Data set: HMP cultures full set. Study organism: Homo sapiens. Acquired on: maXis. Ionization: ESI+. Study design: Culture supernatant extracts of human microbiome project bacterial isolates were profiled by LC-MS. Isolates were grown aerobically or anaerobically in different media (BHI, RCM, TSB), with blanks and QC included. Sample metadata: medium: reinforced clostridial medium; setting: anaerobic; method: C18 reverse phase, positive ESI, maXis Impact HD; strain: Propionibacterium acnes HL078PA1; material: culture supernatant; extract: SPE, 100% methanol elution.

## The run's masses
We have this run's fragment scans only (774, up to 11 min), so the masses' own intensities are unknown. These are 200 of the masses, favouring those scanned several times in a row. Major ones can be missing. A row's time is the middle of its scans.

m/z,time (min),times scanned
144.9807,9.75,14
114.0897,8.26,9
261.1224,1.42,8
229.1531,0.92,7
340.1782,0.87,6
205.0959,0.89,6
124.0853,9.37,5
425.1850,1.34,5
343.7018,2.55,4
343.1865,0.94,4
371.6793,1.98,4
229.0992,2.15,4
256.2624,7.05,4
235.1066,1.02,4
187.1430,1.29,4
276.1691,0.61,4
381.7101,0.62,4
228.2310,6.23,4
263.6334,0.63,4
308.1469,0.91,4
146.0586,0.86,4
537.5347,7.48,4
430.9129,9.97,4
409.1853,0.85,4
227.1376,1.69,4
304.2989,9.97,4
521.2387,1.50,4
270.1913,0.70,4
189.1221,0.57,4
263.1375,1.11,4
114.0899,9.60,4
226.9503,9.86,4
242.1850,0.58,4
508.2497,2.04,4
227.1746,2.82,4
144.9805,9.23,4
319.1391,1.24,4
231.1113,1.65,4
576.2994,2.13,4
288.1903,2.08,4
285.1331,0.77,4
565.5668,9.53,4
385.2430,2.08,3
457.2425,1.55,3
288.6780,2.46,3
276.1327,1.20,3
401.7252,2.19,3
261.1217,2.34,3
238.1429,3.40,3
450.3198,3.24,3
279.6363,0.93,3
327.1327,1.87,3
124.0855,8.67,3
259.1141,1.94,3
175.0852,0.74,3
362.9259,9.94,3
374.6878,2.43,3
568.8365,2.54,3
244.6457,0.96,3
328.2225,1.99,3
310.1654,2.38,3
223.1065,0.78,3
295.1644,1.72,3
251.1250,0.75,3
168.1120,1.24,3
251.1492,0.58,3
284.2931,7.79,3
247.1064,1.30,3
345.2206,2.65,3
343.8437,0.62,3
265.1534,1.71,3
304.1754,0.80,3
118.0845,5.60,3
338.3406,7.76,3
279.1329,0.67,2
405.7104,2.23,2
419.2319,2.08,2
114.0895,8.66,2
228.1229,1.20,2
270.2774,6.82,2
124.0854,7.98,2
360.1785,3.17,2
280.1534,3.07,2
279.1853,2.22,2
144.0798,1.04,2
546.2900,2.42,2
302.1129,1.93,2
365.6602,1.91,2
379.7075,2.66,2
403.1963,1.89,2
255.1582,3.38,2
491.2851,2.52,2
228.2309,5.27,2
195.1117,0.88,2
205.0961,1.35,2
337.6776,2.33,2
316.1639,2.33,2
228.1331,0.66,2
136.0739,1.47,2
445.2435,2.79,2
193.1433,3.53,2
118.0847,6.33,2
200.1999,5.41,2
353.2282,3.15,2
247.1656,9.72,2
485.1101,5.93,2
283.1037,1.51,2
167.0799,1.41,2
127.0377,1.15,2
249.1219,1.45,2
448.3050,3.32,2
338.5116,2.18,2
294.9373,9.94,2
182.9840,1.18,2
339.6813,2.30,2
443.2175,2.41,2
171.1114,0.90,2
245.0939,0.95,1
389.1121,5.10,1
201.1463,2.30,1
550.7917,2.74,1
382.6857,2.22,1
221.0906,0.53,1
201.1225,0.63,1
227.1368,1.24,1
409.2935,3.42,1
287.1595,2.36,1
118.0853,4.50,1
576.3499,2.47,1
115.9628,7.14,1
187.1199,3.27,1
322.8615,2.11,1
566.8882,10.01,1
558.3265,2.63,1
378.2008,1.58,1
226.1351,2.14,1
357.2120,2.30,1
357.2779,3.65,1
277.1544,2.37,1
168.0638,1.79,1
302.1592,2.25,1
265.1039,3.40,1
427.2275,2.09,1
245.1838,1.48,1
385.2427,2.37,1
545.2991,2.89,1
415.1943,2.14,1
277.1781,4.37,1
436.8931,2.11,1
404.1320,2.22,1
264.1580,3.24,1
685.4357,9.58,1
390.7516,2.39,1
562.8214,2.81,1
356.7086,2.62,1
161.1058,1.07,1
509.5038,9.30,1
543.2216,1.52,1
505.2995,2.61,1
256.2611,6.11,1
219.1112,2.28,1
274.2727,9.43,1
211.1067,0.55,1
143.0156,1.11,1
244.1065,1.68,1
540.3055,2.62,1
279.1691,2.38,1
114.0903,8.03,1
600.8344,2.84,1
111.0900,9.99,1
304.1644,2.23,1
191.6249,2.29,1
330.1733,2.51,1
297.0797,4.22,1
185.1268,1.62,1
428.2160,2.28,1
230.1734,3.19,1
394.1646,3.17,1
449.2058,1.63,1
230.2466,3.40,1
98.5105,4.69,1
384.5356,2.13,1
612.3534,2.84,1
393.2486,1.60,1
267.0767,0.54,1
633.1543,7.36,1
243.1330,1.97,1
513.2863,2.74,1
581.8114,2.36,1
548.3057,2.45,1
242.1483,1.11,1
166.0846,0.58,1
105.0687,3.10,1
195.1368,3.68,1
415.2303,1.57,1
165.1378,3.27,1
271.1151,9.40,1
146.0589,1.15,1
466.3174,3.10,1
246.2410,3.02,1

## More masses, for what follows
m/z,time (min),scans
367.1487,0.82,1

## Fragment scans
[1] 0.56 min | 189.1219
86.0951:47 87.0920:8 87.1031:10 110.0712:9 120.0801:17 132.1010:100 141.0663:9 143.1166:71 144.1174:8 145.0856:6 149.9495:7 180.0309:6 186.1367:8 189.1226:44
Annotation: Likely formula C8H16N2O3 ([M+H]+, ion C8H17N2O3+). Likely class: Carboxylic acids and derivatives.
Assigned peaks: 86.0951 = C5H12N+ (loss of C3H5NO3) | 87.0920 = C4H11N2+ (loss of C4H6O3) | 132.1010 = C6H14NO2+ (loss of C2H3NO) | 141.0663 = C6H9N2O2+ | 143.1166 = C7H15N2O+ (loss of CH2O2) | 145.0856 = C7H13O3+ (loss of CH4N2) | 189.1226 = precursor
Structure candidates for C8H16N2O3 [M+H]+, most likely first: 0.17 Gly-Ile, CCC(C)C(NC(=O)CN)C(=O)O | 0.83 none of these

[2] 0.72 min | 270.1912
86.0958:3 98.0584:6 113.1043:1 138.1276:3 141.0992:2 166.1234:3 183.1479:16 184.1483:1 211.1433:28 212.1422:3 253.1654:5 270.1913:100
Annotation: Likely formula C12H23N5O2 ([M+H]+, ion C12H24N5O2+). Likely class: Carboxylic acids and derivatives.
Assigned peaks: 86.0958 = C5H12N+ (loss of C7H12N4O2) | 138.1276 = C9H16N+ (loss of C3H8N4O2) | 166.1234 = C10H16NO+ (loss of C2H8N4O) | 183.1479 = C10H19N2O+ (loss of C2H5N3O) | 211.1433 = C11H19N2O2+ (loss of CH5N3) | 253.1654 = C12H21N4O2+ (loss of NH3) | 270.1913 = precursor
Structure candidates for C12H23N5O2 [M+H]+, most likely first: 0.44 cyclo(L-Leu-Arg), CC(C)CC1NC(=O)C(CCCNC(=N)N)NC1=O | 0.07 CCC(C)C1NC(=O)C(CCCNC(=N)N)NC1=O (in silico) | 0.49 none of these

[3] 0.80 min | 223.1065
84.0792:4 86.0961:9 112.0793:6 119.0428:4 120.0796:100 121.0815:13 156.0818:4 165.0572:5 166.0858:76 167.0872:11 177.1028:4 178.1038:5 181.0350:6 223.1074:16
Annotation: [M+H]+ of C11H14N2O3; probably Glycyl-phenylalanine, NCC(=O)NC(Cc1ccccc1)C(=O)O or a near isomer. Likely class: Carboxylic acids and derivatives.
Assigned peaks: 86.0961 = C5H12N+ (loss of C6H3NO3) | 120.0796 = C8H10N+ (loss of C3H5NO3) | 166.0858 = C9H12NO2+ (loss of C2H3NO) | 177.1028 = C10H13N2O+ (loss of CH2O2) | 223.1074 = precursor

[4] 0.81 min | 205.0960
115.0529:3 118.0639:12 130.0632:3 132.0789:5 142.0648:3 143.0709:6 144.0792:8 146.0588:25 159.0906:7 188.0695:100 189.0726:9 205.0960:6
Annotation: C11H12N2O2, seen as [M+H]+. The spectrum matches Tryptophan, NC(Cc1c[nH]c2ccccc12)C(=O)O (MSI level 2). Could also be O=C(O)CNCc1c[nH]c2ccccc12. (Indoles and derivatives).
Assigned peaks: 115.0529 = C9H7+ (loss of C2H6N2O2) | 118.0639 = C8H8N+ (loss of C3H5NO2) | 142.0648 = C10H8N+ (loss of CH5NO2) | 144.0792 = C10H10N+ (loss of CH3NO2) | 146.0588 = C9H8NO+ (loss of C2H5NO) | 159.0906 = C10H11N2+ (loss of CH2O2) | 188.0695 = C11H10NO2+ (loss of NH3) | 205.0960 = precursor

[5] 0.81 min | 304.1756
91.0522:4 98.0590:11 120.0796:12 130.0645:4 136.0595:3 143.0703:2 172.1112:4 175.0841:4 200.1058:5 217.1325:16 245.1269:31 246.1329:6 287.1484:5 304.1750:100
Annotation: [M+H]+ of C15H21N5O2; probably N=C(N)NCCCC1NC(=O)C(Cc2ccccc2)NC1=O or a near isomer. Likely class: Carboxylic acids and derivatives.
Assigned peaks: 98.0590 = C5H8NO+ | 120.0796 = C8H10N+ (loss of C7H12N4O2) | 130.0645 = C9H8N+ (loss of C6H14N4O2) | 172.1112 = C12H14N+ (loss of C3H8N4O2) | 175.0841 = C8H9N5+• | 200.1058 = C13H14NO+ (loss of C2H8N4O) | 217.1325 = C13H17N2O+ (loss of C2H5N3O) | 245.1269 = C14H17N2O2+ (loss of CH5N3) | 287.1484 = C15H19N4O2+ (loss of NH3) | 304.1750 = precursor

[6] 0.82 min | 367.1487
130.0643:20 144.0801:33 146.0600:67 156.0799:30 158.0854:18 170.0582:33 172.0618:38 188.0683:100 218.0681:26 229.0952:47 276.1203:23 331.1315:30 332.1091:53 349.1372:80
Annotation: [M+H]+ of C17H22N2O7; a weak lead is 1-beta-D-Glucopyranosyl-L-tryptophan, NC(Cc1cn(C2OC(CO)C(O)C(O)C2O)c2ccccc12)C(=O)O or something close to it.
Assigned peaks: 130.0643 = C9H8N+ | 144.0801 = C10H10N+ | 146.0600 = C9H8NO+ | 156.0799 = C11H10N+ | 170.0582 = C8H10O4+• | 172.0618 = C10H8N2O+• | 218.0681 = C11H10N2O3+• | 229.0952 = C13H13N2O2+ (loss of C4H10O5) | 349.1372 = C17H21N2O6+ (loss of H2O)
Structure candidates for C17H22N2O7 [M+H]+, most likely first: 0.48 1-beta-D-Glucopyranosyl-L-tryptophan, NC(Cc1cn(C2OC(CO)C(O)C(O)C2O)c2ccccc12)C(=O)O | 0.05 NC(Cc1c[nH]c2ccccc12)C(=O)OC1C(O)OC(CO)C(O)C1O | 0.04 O=CC(NC(Cc1c[nH]c2ccccc12)C(=O)O)C(O)C(O)C(O)CO (in silico) | 0.04 NC(Cc1c[nH]c2ccccc12)C(=O)OCC1OC(O)C(O)C(O)C1O | 0.39 none of these

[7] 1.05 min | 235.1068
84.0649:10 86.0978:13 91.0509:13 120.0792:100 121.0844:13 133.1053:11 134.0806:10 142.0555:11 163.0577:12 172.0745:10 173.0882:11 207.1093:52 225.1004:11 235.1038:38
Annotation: Likely formula C12H14N2O3 ([M+H]+, ion C12H15N2O3+).

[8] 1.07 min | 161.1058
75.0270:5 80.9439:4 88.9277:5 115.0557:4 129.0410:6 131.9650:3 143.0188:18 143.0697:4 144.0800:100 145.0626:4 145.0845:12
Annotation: Tentatively Tryptamine, NCCc1c[nH]c2ccccc12 (C10H12N2, [M+H]+). This scan alone may not settle the call.
Assigned peaks: 144.0800 = C10H10N+ (loss of NH3)
Structure candidates for C10H12N2 [M+H]+, most likely first: 0.58 Tryptamine, NCCc1c[nH]c2ccccc12 | 0.42 none of these

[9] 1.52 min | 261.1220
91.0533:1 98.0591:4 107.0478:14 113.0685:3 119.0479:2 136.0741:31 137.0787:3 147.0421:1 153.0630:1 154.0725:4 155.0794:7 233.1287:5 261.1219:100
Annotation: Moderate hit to cyclo(tyrosyl-prolyl), O=C1C(Cc2ccc(O)cc2)N=C(O)C2CCCN12; C14H16N2O3 as [M+H]+. The formula is firmer than the structure. Class: Organic acids and derivatives / Carboxylic acids and derivatives.
Assigned peaks: 91.0533 = C7H7+ (loss of C7H10N2O3) | 98.0591 = C5H8NO+ (loss of C9H9NO2) | 107.0478 = C7H7O+ (loss of C7H10N2O2) | 119.0479 = C8H7O+ (loss of C6H10N2O2) | 136.0741 = C8H10NO+ (loss of C6H7NO2) | 154.0725 = C7H10N2O2+• | 233.1287 = C13H17N2O2+ (loss of CO) | 261.1219 = precursor

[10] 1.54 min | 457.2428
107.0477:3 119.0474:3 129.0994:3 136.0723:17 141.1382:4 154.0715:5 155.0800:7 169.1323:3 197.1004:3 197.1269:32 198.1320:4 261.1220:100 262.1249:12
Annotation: [M+H]+ of C24H32N4O5; a weak lead is Mabetailiamide, CC(C)C1NC(=O)C2CCCN2C(=O)C(Cc2ccc(O)cc2)NC(=O)C2CCCN2C1=O or something close to it. Likely class: Carboxylic acids and derivatives.
Assigned peaks: 154.0715 = C4H12NO5+ | 155.0800 = C7H11N2O2+ | 197.1269 = C10H17N2O2+ | 261.1220 = C14H17N2O3+ (loss of C10H16N2O2)

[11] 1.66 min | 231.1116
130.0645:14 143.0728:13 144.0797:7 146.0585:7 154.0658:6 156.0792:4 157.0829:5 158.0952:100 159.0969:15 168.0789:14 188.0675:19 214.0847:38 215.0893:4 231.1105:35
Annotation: [M+H]+, C13H14N2O2, c12ccccc1c1c([nH]2)C(C)NC(C(=O)O)C1, Tetrahydroharman-3-carboxylic acid [level 2]. (Alkaloids and derivatives > Harmala alkaloids).
Assigned peaks: 130.0645 = C9H8N+ indolylmethyl (quinolinium) | 143.0728 = C10H9N+• | 144.0797 = C10H10N+ (loss of C3H5NO2) | 146.0585 = C9H8NO+ (loss of C4H7NO) | 154.0658 = C11H8N+ (loss of C2H7NO2) | 158.0952 = C11H12N+ (loss of C2H3NO2) | 214.0847 = C13H12NO2+ (loss of NH3) | 231.1105 = precursor

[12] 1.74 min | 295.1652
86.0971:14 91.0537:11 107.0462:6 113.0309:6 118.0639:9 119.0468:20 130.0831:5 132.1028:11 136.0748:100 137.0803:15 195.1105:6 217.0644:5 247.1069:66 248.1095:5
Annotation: [M+H]+ of C15H22N2O4; probably H-Tyr-Leu-OH, CC(C)CC(NC(=O)C(N)Cc1ccc(O)cc1)C(=O)O or a near isomer. Likely class: Carboxylic acids and derivatives.
Assigned peaks: 86.0971 = C5H12N+ | 91.0537 = C7H7+ | 118.0639 = C8H8N+ (loss of C7H15NO4) | 136.0748 = C8H10NO+ (loss of C7H13NO3) | 247.1069 = C13H15N2O3+

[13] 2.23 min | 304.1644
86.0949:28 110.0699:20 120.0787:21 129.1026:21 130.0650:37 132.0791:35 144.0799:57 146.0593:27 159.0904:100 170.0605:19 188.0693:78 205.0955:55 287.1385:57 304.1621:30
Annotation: [M+H]+ of C16H21N3O3; a weak lead is tryptophylvaline, CC(C)C(NC(=O)C(N)Cc1c[nH]c2ccccc12)C(=O)O or something close to it. Likely class: Carboxylic acids and derivatives.
Assigned peaks: 110.0699 = C5H8N3+ (loss of C11H14O3) | 129.1026 = C6H13N2O+ (loss of C10H9NO2) | 130.0650 = C9H8N+ (loss of C7H14N2O3) | 144.0799 = C10H10N+ (loss of C6H12N2O3) | 146.0593 = C9H8NO+ (loss of C7H14N2O2) | 159.0904 = C10H11N2+ (loss of C6H11NO3) | 170.0605 = C11H8NO+ (loss of C5H14N2O2) | 188.0693 = C11H10NO2+ (loss of C5H12N2O) | 205.0955 = C11H13N2O2+ (loss of C5H9NO) | 287.1385 = C16H19N2O3+ (loss of NH3) | 304.1621 = precursor

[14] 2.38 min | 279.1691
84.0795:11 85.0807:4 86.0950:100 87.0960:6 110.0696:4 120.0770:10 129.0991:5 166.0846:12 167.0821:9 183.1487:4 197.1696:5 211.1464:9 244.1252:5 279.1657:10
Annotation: [M+H]+ of C15H22N2O3; a weak lead is H-Leu-Phe-OH, CC(C)CC(N)C(=O)NC(Cc1ccccc1)C(=O)O or something close to it. Likely class: Carboxylic acids and derivatives.
Assigned peaks: 84.0795 = C5H10N+ (loss of C10H13NO3) | 86.0950 = C5H12N+ (loss of C10H11NO3) | 166.0846 = C9H12NO2+ (loss of C6H11NO) | 167.0821 = C8H11N2O2+ (loss of C7H12O) | 183.1487 = C10H19N2O+ (loss of C5H4O2)
Structure candidates for C15H22N2O3 [M+H]+, most likely first: 0.08 H-Leu-Phe-OH, CC(C)CC(N)C(=O)NC(Cc1ccccc1)C(=O)O | 0.07 H-Ile-Phe, CCC(C)C(N)C(=O)NC(Cc1ccccc1)C(=O)O | 0.85 none of these

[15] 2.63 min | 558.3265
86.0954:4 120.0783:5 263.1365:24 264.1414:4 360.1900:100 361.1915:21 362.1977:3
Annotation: [M+H]+ of C29H43N5O6; probably CC(C)C(N)C(=O)NC(C(=O)N1CCCC1C(=O)N1CCCC1C(=O)NC(Cc1ccccc1)C(=O)O)C(C)C or a near isomer. Likely class: Polypeptides.
Assigned peaks: 86.0954 = C5H12N+ | 360.1900 = C19H26N3O4+ (loss of C10H18N2O2)

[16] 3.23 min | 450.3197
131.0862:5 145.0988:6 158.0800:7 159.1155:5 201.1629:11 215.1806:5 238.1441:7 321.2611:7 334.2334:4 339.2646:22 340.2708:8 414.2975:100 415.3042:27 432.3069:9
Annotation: Formula C26H43NO5, ion [M+H]+. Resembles Glycoursodeoxycholic acid (CC(CCC(=O)NCC(=O)O)C1CCC2C3C(O)CC4CC(O)CCC4(C)C3CCC12C) but not peak for peak; possibly an isomer. The isomer Glycohyodeoxycholic acid (CC(CCC(=O)NCC(=O)O)C1CCC2C3CC(O)C4CC(O)CCC4(C)C3CCC12C) fits about as well. Class: Steroids and steroid derivatives.
Assigned peaks: 158.0800 = C7H12NO3+ | 201.1629 = C15H21+ | 238.1441 = C13H20NO3+ | 321.2611 = C17H37O5+ (loss of C9H7N) | 339.2646 = C24H35O+ | 414.2975 = C26H40NO3+ (loss of 2 H2O) | 415.3042 = C26H41NO3+• | 432.3069 = C26H42NO4+ (loss of H2O)

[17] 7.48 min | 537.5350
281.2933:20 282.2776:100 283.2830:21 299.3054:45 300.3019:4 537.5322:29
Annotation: [M+H]+ of C34H68N2O2; a weak lead is N-[2-(hexadecanoylamino)ethyl]hexadecanamide, CCCCCCCCCCCCCCCC(=O)NCCNC(=O)CCCCCCCCCCCCCCC or something close to it. Likely class: Fatty Acyls.
Assigned peaks: 281.2933 = C18H37N2+ | 282.2776 = C18H36NO+ | 299.3054 = C18H39N2O+ | 537.5322 = precursor

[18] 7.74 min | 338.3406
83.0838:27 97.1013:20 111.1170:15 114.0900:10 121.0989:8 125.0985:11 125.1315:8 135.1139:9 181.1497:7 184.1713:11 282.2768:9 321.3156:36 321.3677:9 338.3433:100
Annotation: Likely the lipid FA 22:1 amide (C22H43NO, [M+H]+).

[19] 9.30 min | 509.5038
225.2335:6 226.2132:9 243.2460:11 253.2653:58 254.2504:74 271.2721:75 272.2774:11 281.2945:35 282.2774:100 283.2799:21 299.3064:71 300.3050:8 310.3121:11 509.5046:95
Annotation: [M+H]+ of C32H64N2O2; a weak lead is N-[2-(tetradecanoylamino)ethyl]hexadecanamide, CCCCCCCCCCCCCCCC(=O)NCCNC(=O)CCCCCCCCCCCCC or something close to it. This scan alone may not settle the call.
Assigned peaks: 225.2335 = C14H29N2+ | 271.2721 = C16H35N2O+ | 281.2945 = C18H37N2+ | 282.2774 = C18H36NO+ | 299.3064 = C18H39N2O+ | 509.5046 = precursor

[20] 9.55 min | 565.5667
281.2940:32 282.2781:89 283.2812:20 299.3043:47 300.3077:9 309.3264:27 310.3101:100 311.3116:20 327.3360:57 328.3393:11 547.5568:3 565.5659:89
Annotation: [M+H]+ of C36H72N2O2; probably N-[2-(hexadecanoylamino)ethyl]octadecanamide, CCCCCCCCCCCCCCCCCC(=O)NCCNC(=O)CCCCCCCCCCCCCCC or a near isomer. Likely class: Fatty Acyls.
Assigned peaks: 281.2940 = C18H37N2+ | 282.2781 = C18H36NO+ | 299.3043 = C18H39N2O+ | 309.3264 = C20H41N2+ | 310.3101 = C20H40NO+ | 327.3360 = C20H43N2O+ | 565.5659 = precursor

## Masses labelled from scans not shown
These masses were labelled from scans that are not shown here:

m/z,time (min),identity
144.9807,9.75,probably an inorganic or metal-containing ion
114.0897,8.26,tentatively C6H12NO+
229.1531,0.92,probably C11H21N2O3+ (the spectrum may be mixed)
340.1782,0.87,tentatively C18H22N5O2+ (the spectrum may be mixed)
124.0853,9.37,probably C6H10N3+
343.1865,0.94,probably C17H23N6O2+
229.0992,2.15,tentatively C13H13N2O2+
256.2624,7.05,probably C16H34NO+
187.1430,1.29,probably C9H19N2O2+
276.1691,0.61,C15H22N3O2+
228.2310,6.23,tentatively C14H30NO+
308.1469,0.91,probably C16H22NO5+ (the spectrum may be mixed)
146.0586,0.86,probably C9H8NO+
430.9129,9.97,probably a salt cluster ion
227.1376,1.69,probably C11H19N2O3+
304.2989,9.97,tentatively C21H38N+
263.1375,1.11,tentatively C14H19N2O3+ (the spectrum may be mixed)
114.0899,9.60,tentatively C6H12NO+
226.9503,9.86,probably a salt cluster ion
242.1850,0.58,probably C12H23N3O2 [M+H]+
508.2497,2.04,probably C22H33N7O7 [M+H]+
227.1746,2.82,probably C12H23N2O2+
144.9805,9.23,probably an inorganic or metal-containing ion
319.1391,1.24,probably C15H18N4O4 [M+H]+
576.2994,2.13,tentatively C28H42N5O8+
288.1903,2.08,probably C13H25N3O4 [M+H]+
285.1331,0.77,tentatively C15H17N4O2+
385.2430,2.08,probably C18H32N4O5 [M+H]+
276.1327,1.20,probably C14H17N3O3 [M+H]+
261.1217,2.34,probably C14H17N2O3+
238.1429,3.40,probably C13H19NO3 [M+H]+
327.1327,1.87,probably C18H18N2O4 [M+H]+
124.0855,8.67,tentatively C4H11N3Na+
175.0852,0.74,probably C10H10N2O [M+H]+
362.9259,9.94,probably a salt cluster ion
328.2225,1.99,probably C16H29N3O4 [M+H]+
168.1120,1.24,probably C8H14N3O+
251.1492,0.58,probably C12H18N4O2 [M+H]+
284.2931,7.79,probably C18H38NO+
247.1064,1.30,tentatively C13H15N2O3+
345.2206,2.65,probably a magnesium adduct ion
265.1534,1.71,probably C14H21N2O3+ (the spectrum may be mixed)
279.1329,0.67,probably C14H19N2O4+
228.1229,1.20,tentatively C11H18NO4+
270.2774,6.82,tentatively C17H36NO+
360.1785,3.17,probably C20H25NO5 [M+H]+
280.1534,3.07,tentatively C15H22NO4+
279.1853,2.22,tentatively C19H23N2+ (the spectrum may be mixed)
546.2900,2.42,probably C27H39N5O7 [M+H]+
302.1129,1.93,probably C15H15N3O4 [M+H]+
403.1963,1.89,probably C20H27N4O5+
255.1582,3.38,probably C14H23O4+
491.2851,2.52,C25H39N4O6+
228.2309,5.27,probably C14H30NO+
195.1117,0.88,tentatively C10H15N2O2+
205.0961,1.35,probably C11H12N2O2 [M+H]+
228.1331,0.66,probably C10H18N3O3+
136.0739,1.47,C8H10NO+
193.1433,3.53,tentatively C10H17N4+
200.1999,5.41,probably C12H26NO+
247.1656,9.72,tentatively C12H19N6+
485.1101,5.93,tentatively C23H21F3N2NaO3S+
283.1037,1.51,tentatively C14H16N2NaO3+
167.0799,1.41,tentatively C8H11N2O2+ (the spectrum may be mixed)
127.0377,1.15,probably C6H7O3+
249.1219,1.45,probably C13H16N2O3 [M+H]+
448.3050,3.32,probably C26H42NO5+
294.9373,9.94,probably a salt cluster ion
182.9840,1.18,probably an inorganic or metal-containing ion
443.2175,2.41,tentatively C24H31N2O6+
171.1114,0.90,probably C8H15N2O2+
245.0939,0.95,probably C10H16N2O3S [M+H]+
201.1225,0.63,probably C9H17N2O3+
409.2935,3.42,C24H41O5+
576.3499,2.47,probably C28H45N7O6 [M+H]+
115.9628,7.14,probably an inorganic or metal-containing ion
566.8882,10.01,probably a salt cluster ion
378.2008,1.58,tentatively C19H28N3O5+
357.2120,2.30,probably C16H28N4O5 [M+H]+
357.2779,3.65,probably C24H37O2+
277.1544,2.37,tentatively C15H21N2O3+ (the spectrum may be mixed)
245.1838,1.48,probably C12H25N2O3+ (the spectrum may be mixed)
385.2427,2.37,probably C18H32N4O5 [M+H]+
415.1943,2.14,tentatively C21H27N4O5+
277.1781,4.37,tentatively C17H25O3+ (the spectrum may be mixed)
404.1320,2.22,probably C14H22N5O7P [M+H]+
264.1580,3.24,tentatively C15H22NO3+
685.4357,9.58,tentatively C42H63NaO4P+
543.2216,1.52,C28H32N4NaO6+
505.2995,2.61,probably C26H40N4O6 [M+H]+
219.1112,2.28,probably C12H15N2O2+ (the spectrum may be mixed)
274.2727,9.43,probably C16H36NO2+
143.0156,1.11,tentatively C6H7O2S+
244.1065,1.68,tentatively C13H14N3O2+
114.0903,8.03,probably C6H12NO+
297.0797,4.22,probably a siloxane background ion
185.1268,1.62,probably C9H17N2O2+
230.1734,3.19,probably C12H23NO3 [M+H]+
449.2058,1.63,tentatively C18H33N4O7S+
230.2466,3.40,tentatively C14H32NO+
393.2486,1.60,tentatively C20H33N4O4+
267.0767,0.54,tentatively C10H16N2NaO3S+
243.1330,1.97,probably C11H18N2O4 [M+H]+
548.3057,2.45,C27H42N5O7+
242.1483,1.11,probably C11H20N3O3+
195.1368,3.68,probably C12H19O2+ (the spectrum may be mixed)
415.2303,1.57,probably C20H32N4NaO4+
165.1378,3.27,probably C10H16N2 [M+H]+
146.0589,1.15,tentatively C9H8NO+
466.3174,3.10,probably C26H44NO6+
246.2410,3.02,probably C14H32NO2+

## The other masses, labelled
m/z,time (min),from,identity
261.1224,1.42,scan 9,"tentatively cyclo(tyrosyl-prolyl) or an isomer, C14H16N2O3 [M+H]+"
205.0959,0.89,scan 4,"putatively Tryptophan or an isomer, C11H12N2O2 [M+H]+"
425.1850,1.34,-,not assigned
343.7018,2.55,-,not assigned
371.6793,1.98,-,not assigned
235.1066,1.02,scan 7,probably C12H14N2O3 [M+H]+
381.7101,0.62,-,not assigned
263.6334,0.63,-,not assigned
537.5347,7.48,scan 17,"tentatively N-[2-(hexadecanoylamino)ethyl]hexadecanamide or an isomer, C34H68N2O2 [M+H]+, usually a lab contaminant"
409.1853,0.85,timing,probably [2M+H]+ of the molecule that gives 205.0959 (putatively Tryptophan or an isomer)
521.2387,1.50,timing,probably [2M+H]+ of the molecule that gives 261.1224 (tentatively cyclo(tyrosyl-prolyl) or an isomer)
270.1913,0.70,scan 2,probably C12H23N5O2 [M+H]+
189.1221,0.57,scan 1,probably C8H16N2O3 [M+H]+
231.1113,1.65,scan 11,"putatively Tetrahydroharman-3-carboxylic acid, C13H14N2O2 [M+H]+"
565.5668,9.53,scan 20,"likely N-[2-(hexadecanoylamino)ethyl]octadecanamide or an isomer, C36H72N2O2 [M+H]+, usually a lab contaminant"
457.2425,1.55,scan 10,"tentatively Mabetailiamide or an isomer, C24H32N4O5 [M+H]+"
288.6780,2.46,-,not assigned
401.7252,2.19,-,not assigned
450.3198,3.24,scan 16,"tentatively Glycoursodeoxycholic acid or an isomer, C26H43NO5 [M+H]+"
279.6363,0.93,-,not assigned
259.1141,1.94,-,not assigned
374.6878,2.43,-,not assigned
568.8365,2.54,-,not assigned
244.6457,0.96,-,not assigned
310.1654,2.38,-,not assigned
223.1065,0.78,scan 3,"likely Glycyl-phenylalanine or an isomer, C11H14N2O3 [M+H]+"
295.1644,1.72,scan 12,"likely H-Tyr-Leu-OH or an isomer, C15H22N2O4 [M+H]+"
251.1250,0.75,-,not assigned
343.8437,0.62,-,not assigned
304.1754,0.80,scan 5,"likely N=C(N)NCCCC1NC(=O)C(Cc2ccccc2)NC1=O or an isomer, C15H21N5O2 [M+H]+"
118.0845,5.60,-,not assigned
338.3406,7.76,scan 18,"likely FA 22:1 amide, C22H43NO [M+H]+, usually a lab contaminant"
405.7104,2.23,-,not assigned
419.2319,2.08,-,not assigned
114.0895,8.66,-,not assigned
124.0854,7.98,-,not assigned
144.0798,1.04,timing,probably [M+H-NH3]+ of the molecule that gives 161.1058 (tentatively Tryptamine)
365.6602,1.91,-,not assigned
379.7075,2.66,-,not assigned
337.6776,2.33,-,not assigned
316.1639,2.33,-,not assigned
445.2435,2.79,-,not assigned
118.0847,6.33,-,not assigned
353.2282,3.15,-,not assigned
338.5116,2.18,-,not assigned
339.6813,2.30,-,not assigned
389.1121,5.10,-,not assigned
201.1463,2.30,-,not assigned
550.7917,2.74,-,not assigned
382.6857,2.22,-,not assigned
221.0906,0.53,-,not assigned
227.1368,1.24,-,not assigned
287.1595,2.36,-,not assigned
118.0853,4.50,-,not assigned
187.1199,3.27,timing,probably [M+Na]+ of the molecule that gives 165.1378 (C10H16N2)
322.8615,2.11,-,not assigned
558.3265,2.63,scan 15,"likely CC(C)C(N)C(=O)NC(C(=O)N1CCCC1C(=O)N1CCCC1C(=O)NC(Cc1ccccc1)C(=O)O)C(C)C or an isomer, C29H43N5O6 [M+H]+"
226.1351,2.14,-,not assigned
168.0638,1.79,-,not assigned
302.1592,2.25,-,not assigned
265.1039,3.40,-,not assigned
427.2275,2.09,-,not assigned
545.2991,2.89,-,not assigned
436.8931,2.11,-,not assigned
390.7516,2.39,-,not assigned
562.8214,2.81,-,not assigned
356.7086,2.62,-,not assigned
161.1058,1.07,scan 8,"tentatively Tryptamine, C10H12N2 [M+H]+"
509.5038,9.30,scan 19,"tentatively N-[2-(tetradecanoylamino)ethyl]hexadecanamide or an isomer, C32H64N2O2 [M+H]+, usually a lab contaminant"
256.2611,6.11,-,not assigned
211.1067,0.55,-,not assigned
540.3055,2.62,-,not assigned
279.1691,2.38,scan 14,"tentatively H-Leu-Phe-OH or an isomer, C15H22N2O3 [M+H]+"
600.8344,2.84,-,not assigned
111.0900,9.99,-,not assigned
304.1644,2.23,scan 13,"tentatively tryptophylvaline or an isomer, C16H21N3O3 [M+H]+"
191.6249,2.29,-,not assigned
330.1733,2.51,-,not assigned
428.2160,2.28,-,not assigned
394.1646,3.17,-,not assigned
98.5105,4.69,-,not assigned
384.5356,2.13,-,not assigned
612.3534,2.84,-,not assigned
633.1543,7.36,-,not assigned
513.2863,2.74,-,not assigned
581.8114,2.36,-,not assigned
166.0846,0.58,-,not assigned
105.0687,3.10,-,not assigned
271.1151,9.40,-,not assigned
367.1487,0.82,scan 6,"tentatively 1-beta-D-Glucopyranosyl-L-tryptophan or an isomer, C17H22N2O7 [M+H]+"

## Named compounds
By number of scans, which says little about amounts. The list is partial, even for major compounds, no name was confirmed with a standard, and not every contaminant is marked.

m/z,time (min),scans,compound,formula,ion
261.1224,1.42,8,tentatively cyclo(tyrosyl-prolyl) or an isomer,C14H16N2O3,[M+H]+
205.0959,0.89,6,putatively Tryptophan or an isomer,C11H12N2O2,[M+H]+
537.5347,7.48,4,"tentatively N-[2-(hexadecanoylamino)ethyl]hexadecanamide or an isomer, usually a lab contaminant",C34H68N2O2,[M+H]+
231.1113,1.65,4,putatively Tetrahydroharman-3-carboxylic acid,C13H14N2O2,[M+H]+
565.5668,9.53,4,"likely N-[2-(hexadecanoylamino)ethyl]octadecanamide or an isomer, usually a lab contaminant",C36H72N2O2,[M+H]+
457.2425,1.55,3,tentatively Mabetailiamide or an isomer,C24H32N4O5,[M+H]+
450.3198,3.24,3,tentatively Glycoursodeoxycholic acid or an isomer,C26H43NO5,[M+H]+
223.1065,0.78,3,likely Glycyl-phenylalanine or an isomer,C11H14N2O3,[M+H]+
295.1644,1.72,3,likely H-Tyr-Leu-OH or an isomer,C15H22N2O4,[M+H]+
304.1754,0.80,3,likely N=C(N)NCCCC1NC(=O)C(Cc2ccccc2)NC1=O or an isomer,C15H21N5O2,[M+H]+
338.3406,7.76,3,"likely FA 22:1 amide, usually a lab contaminant",C22H43NO,[M+H]+
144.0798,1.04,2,tentatively Tryptamine,C10H12N2,probably [M+H-NH3]+
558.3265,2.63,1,likely CC(C)C(N)C(=O)NC(C(=O)N1CCCC1C(=O)N1CCCC1C(=O)NC(Cc1ccccc1)C(=O)O)C(C)C or an isomer,C29H43N5O6,[M+H]+
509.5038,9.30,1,"tentatively N-[2-(tetradecanoylamino)ethyl]hexadecanamide or an isomer, usually a lab contaminant",C32H64N2O2,[M+H]+
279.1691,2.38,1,tentatively H-Leu-Phe-OH or an isomer,C15H22N2O3,[M+H]+
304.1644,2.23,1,tentatively tryptophylvaline or an isomer,C16H21N3O3,[M+H]+
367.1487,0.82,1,tentatively 1-beta-D-Glucopyranosyl-L-tryptophan or an isomer,C17H22N2O7,[M+H]+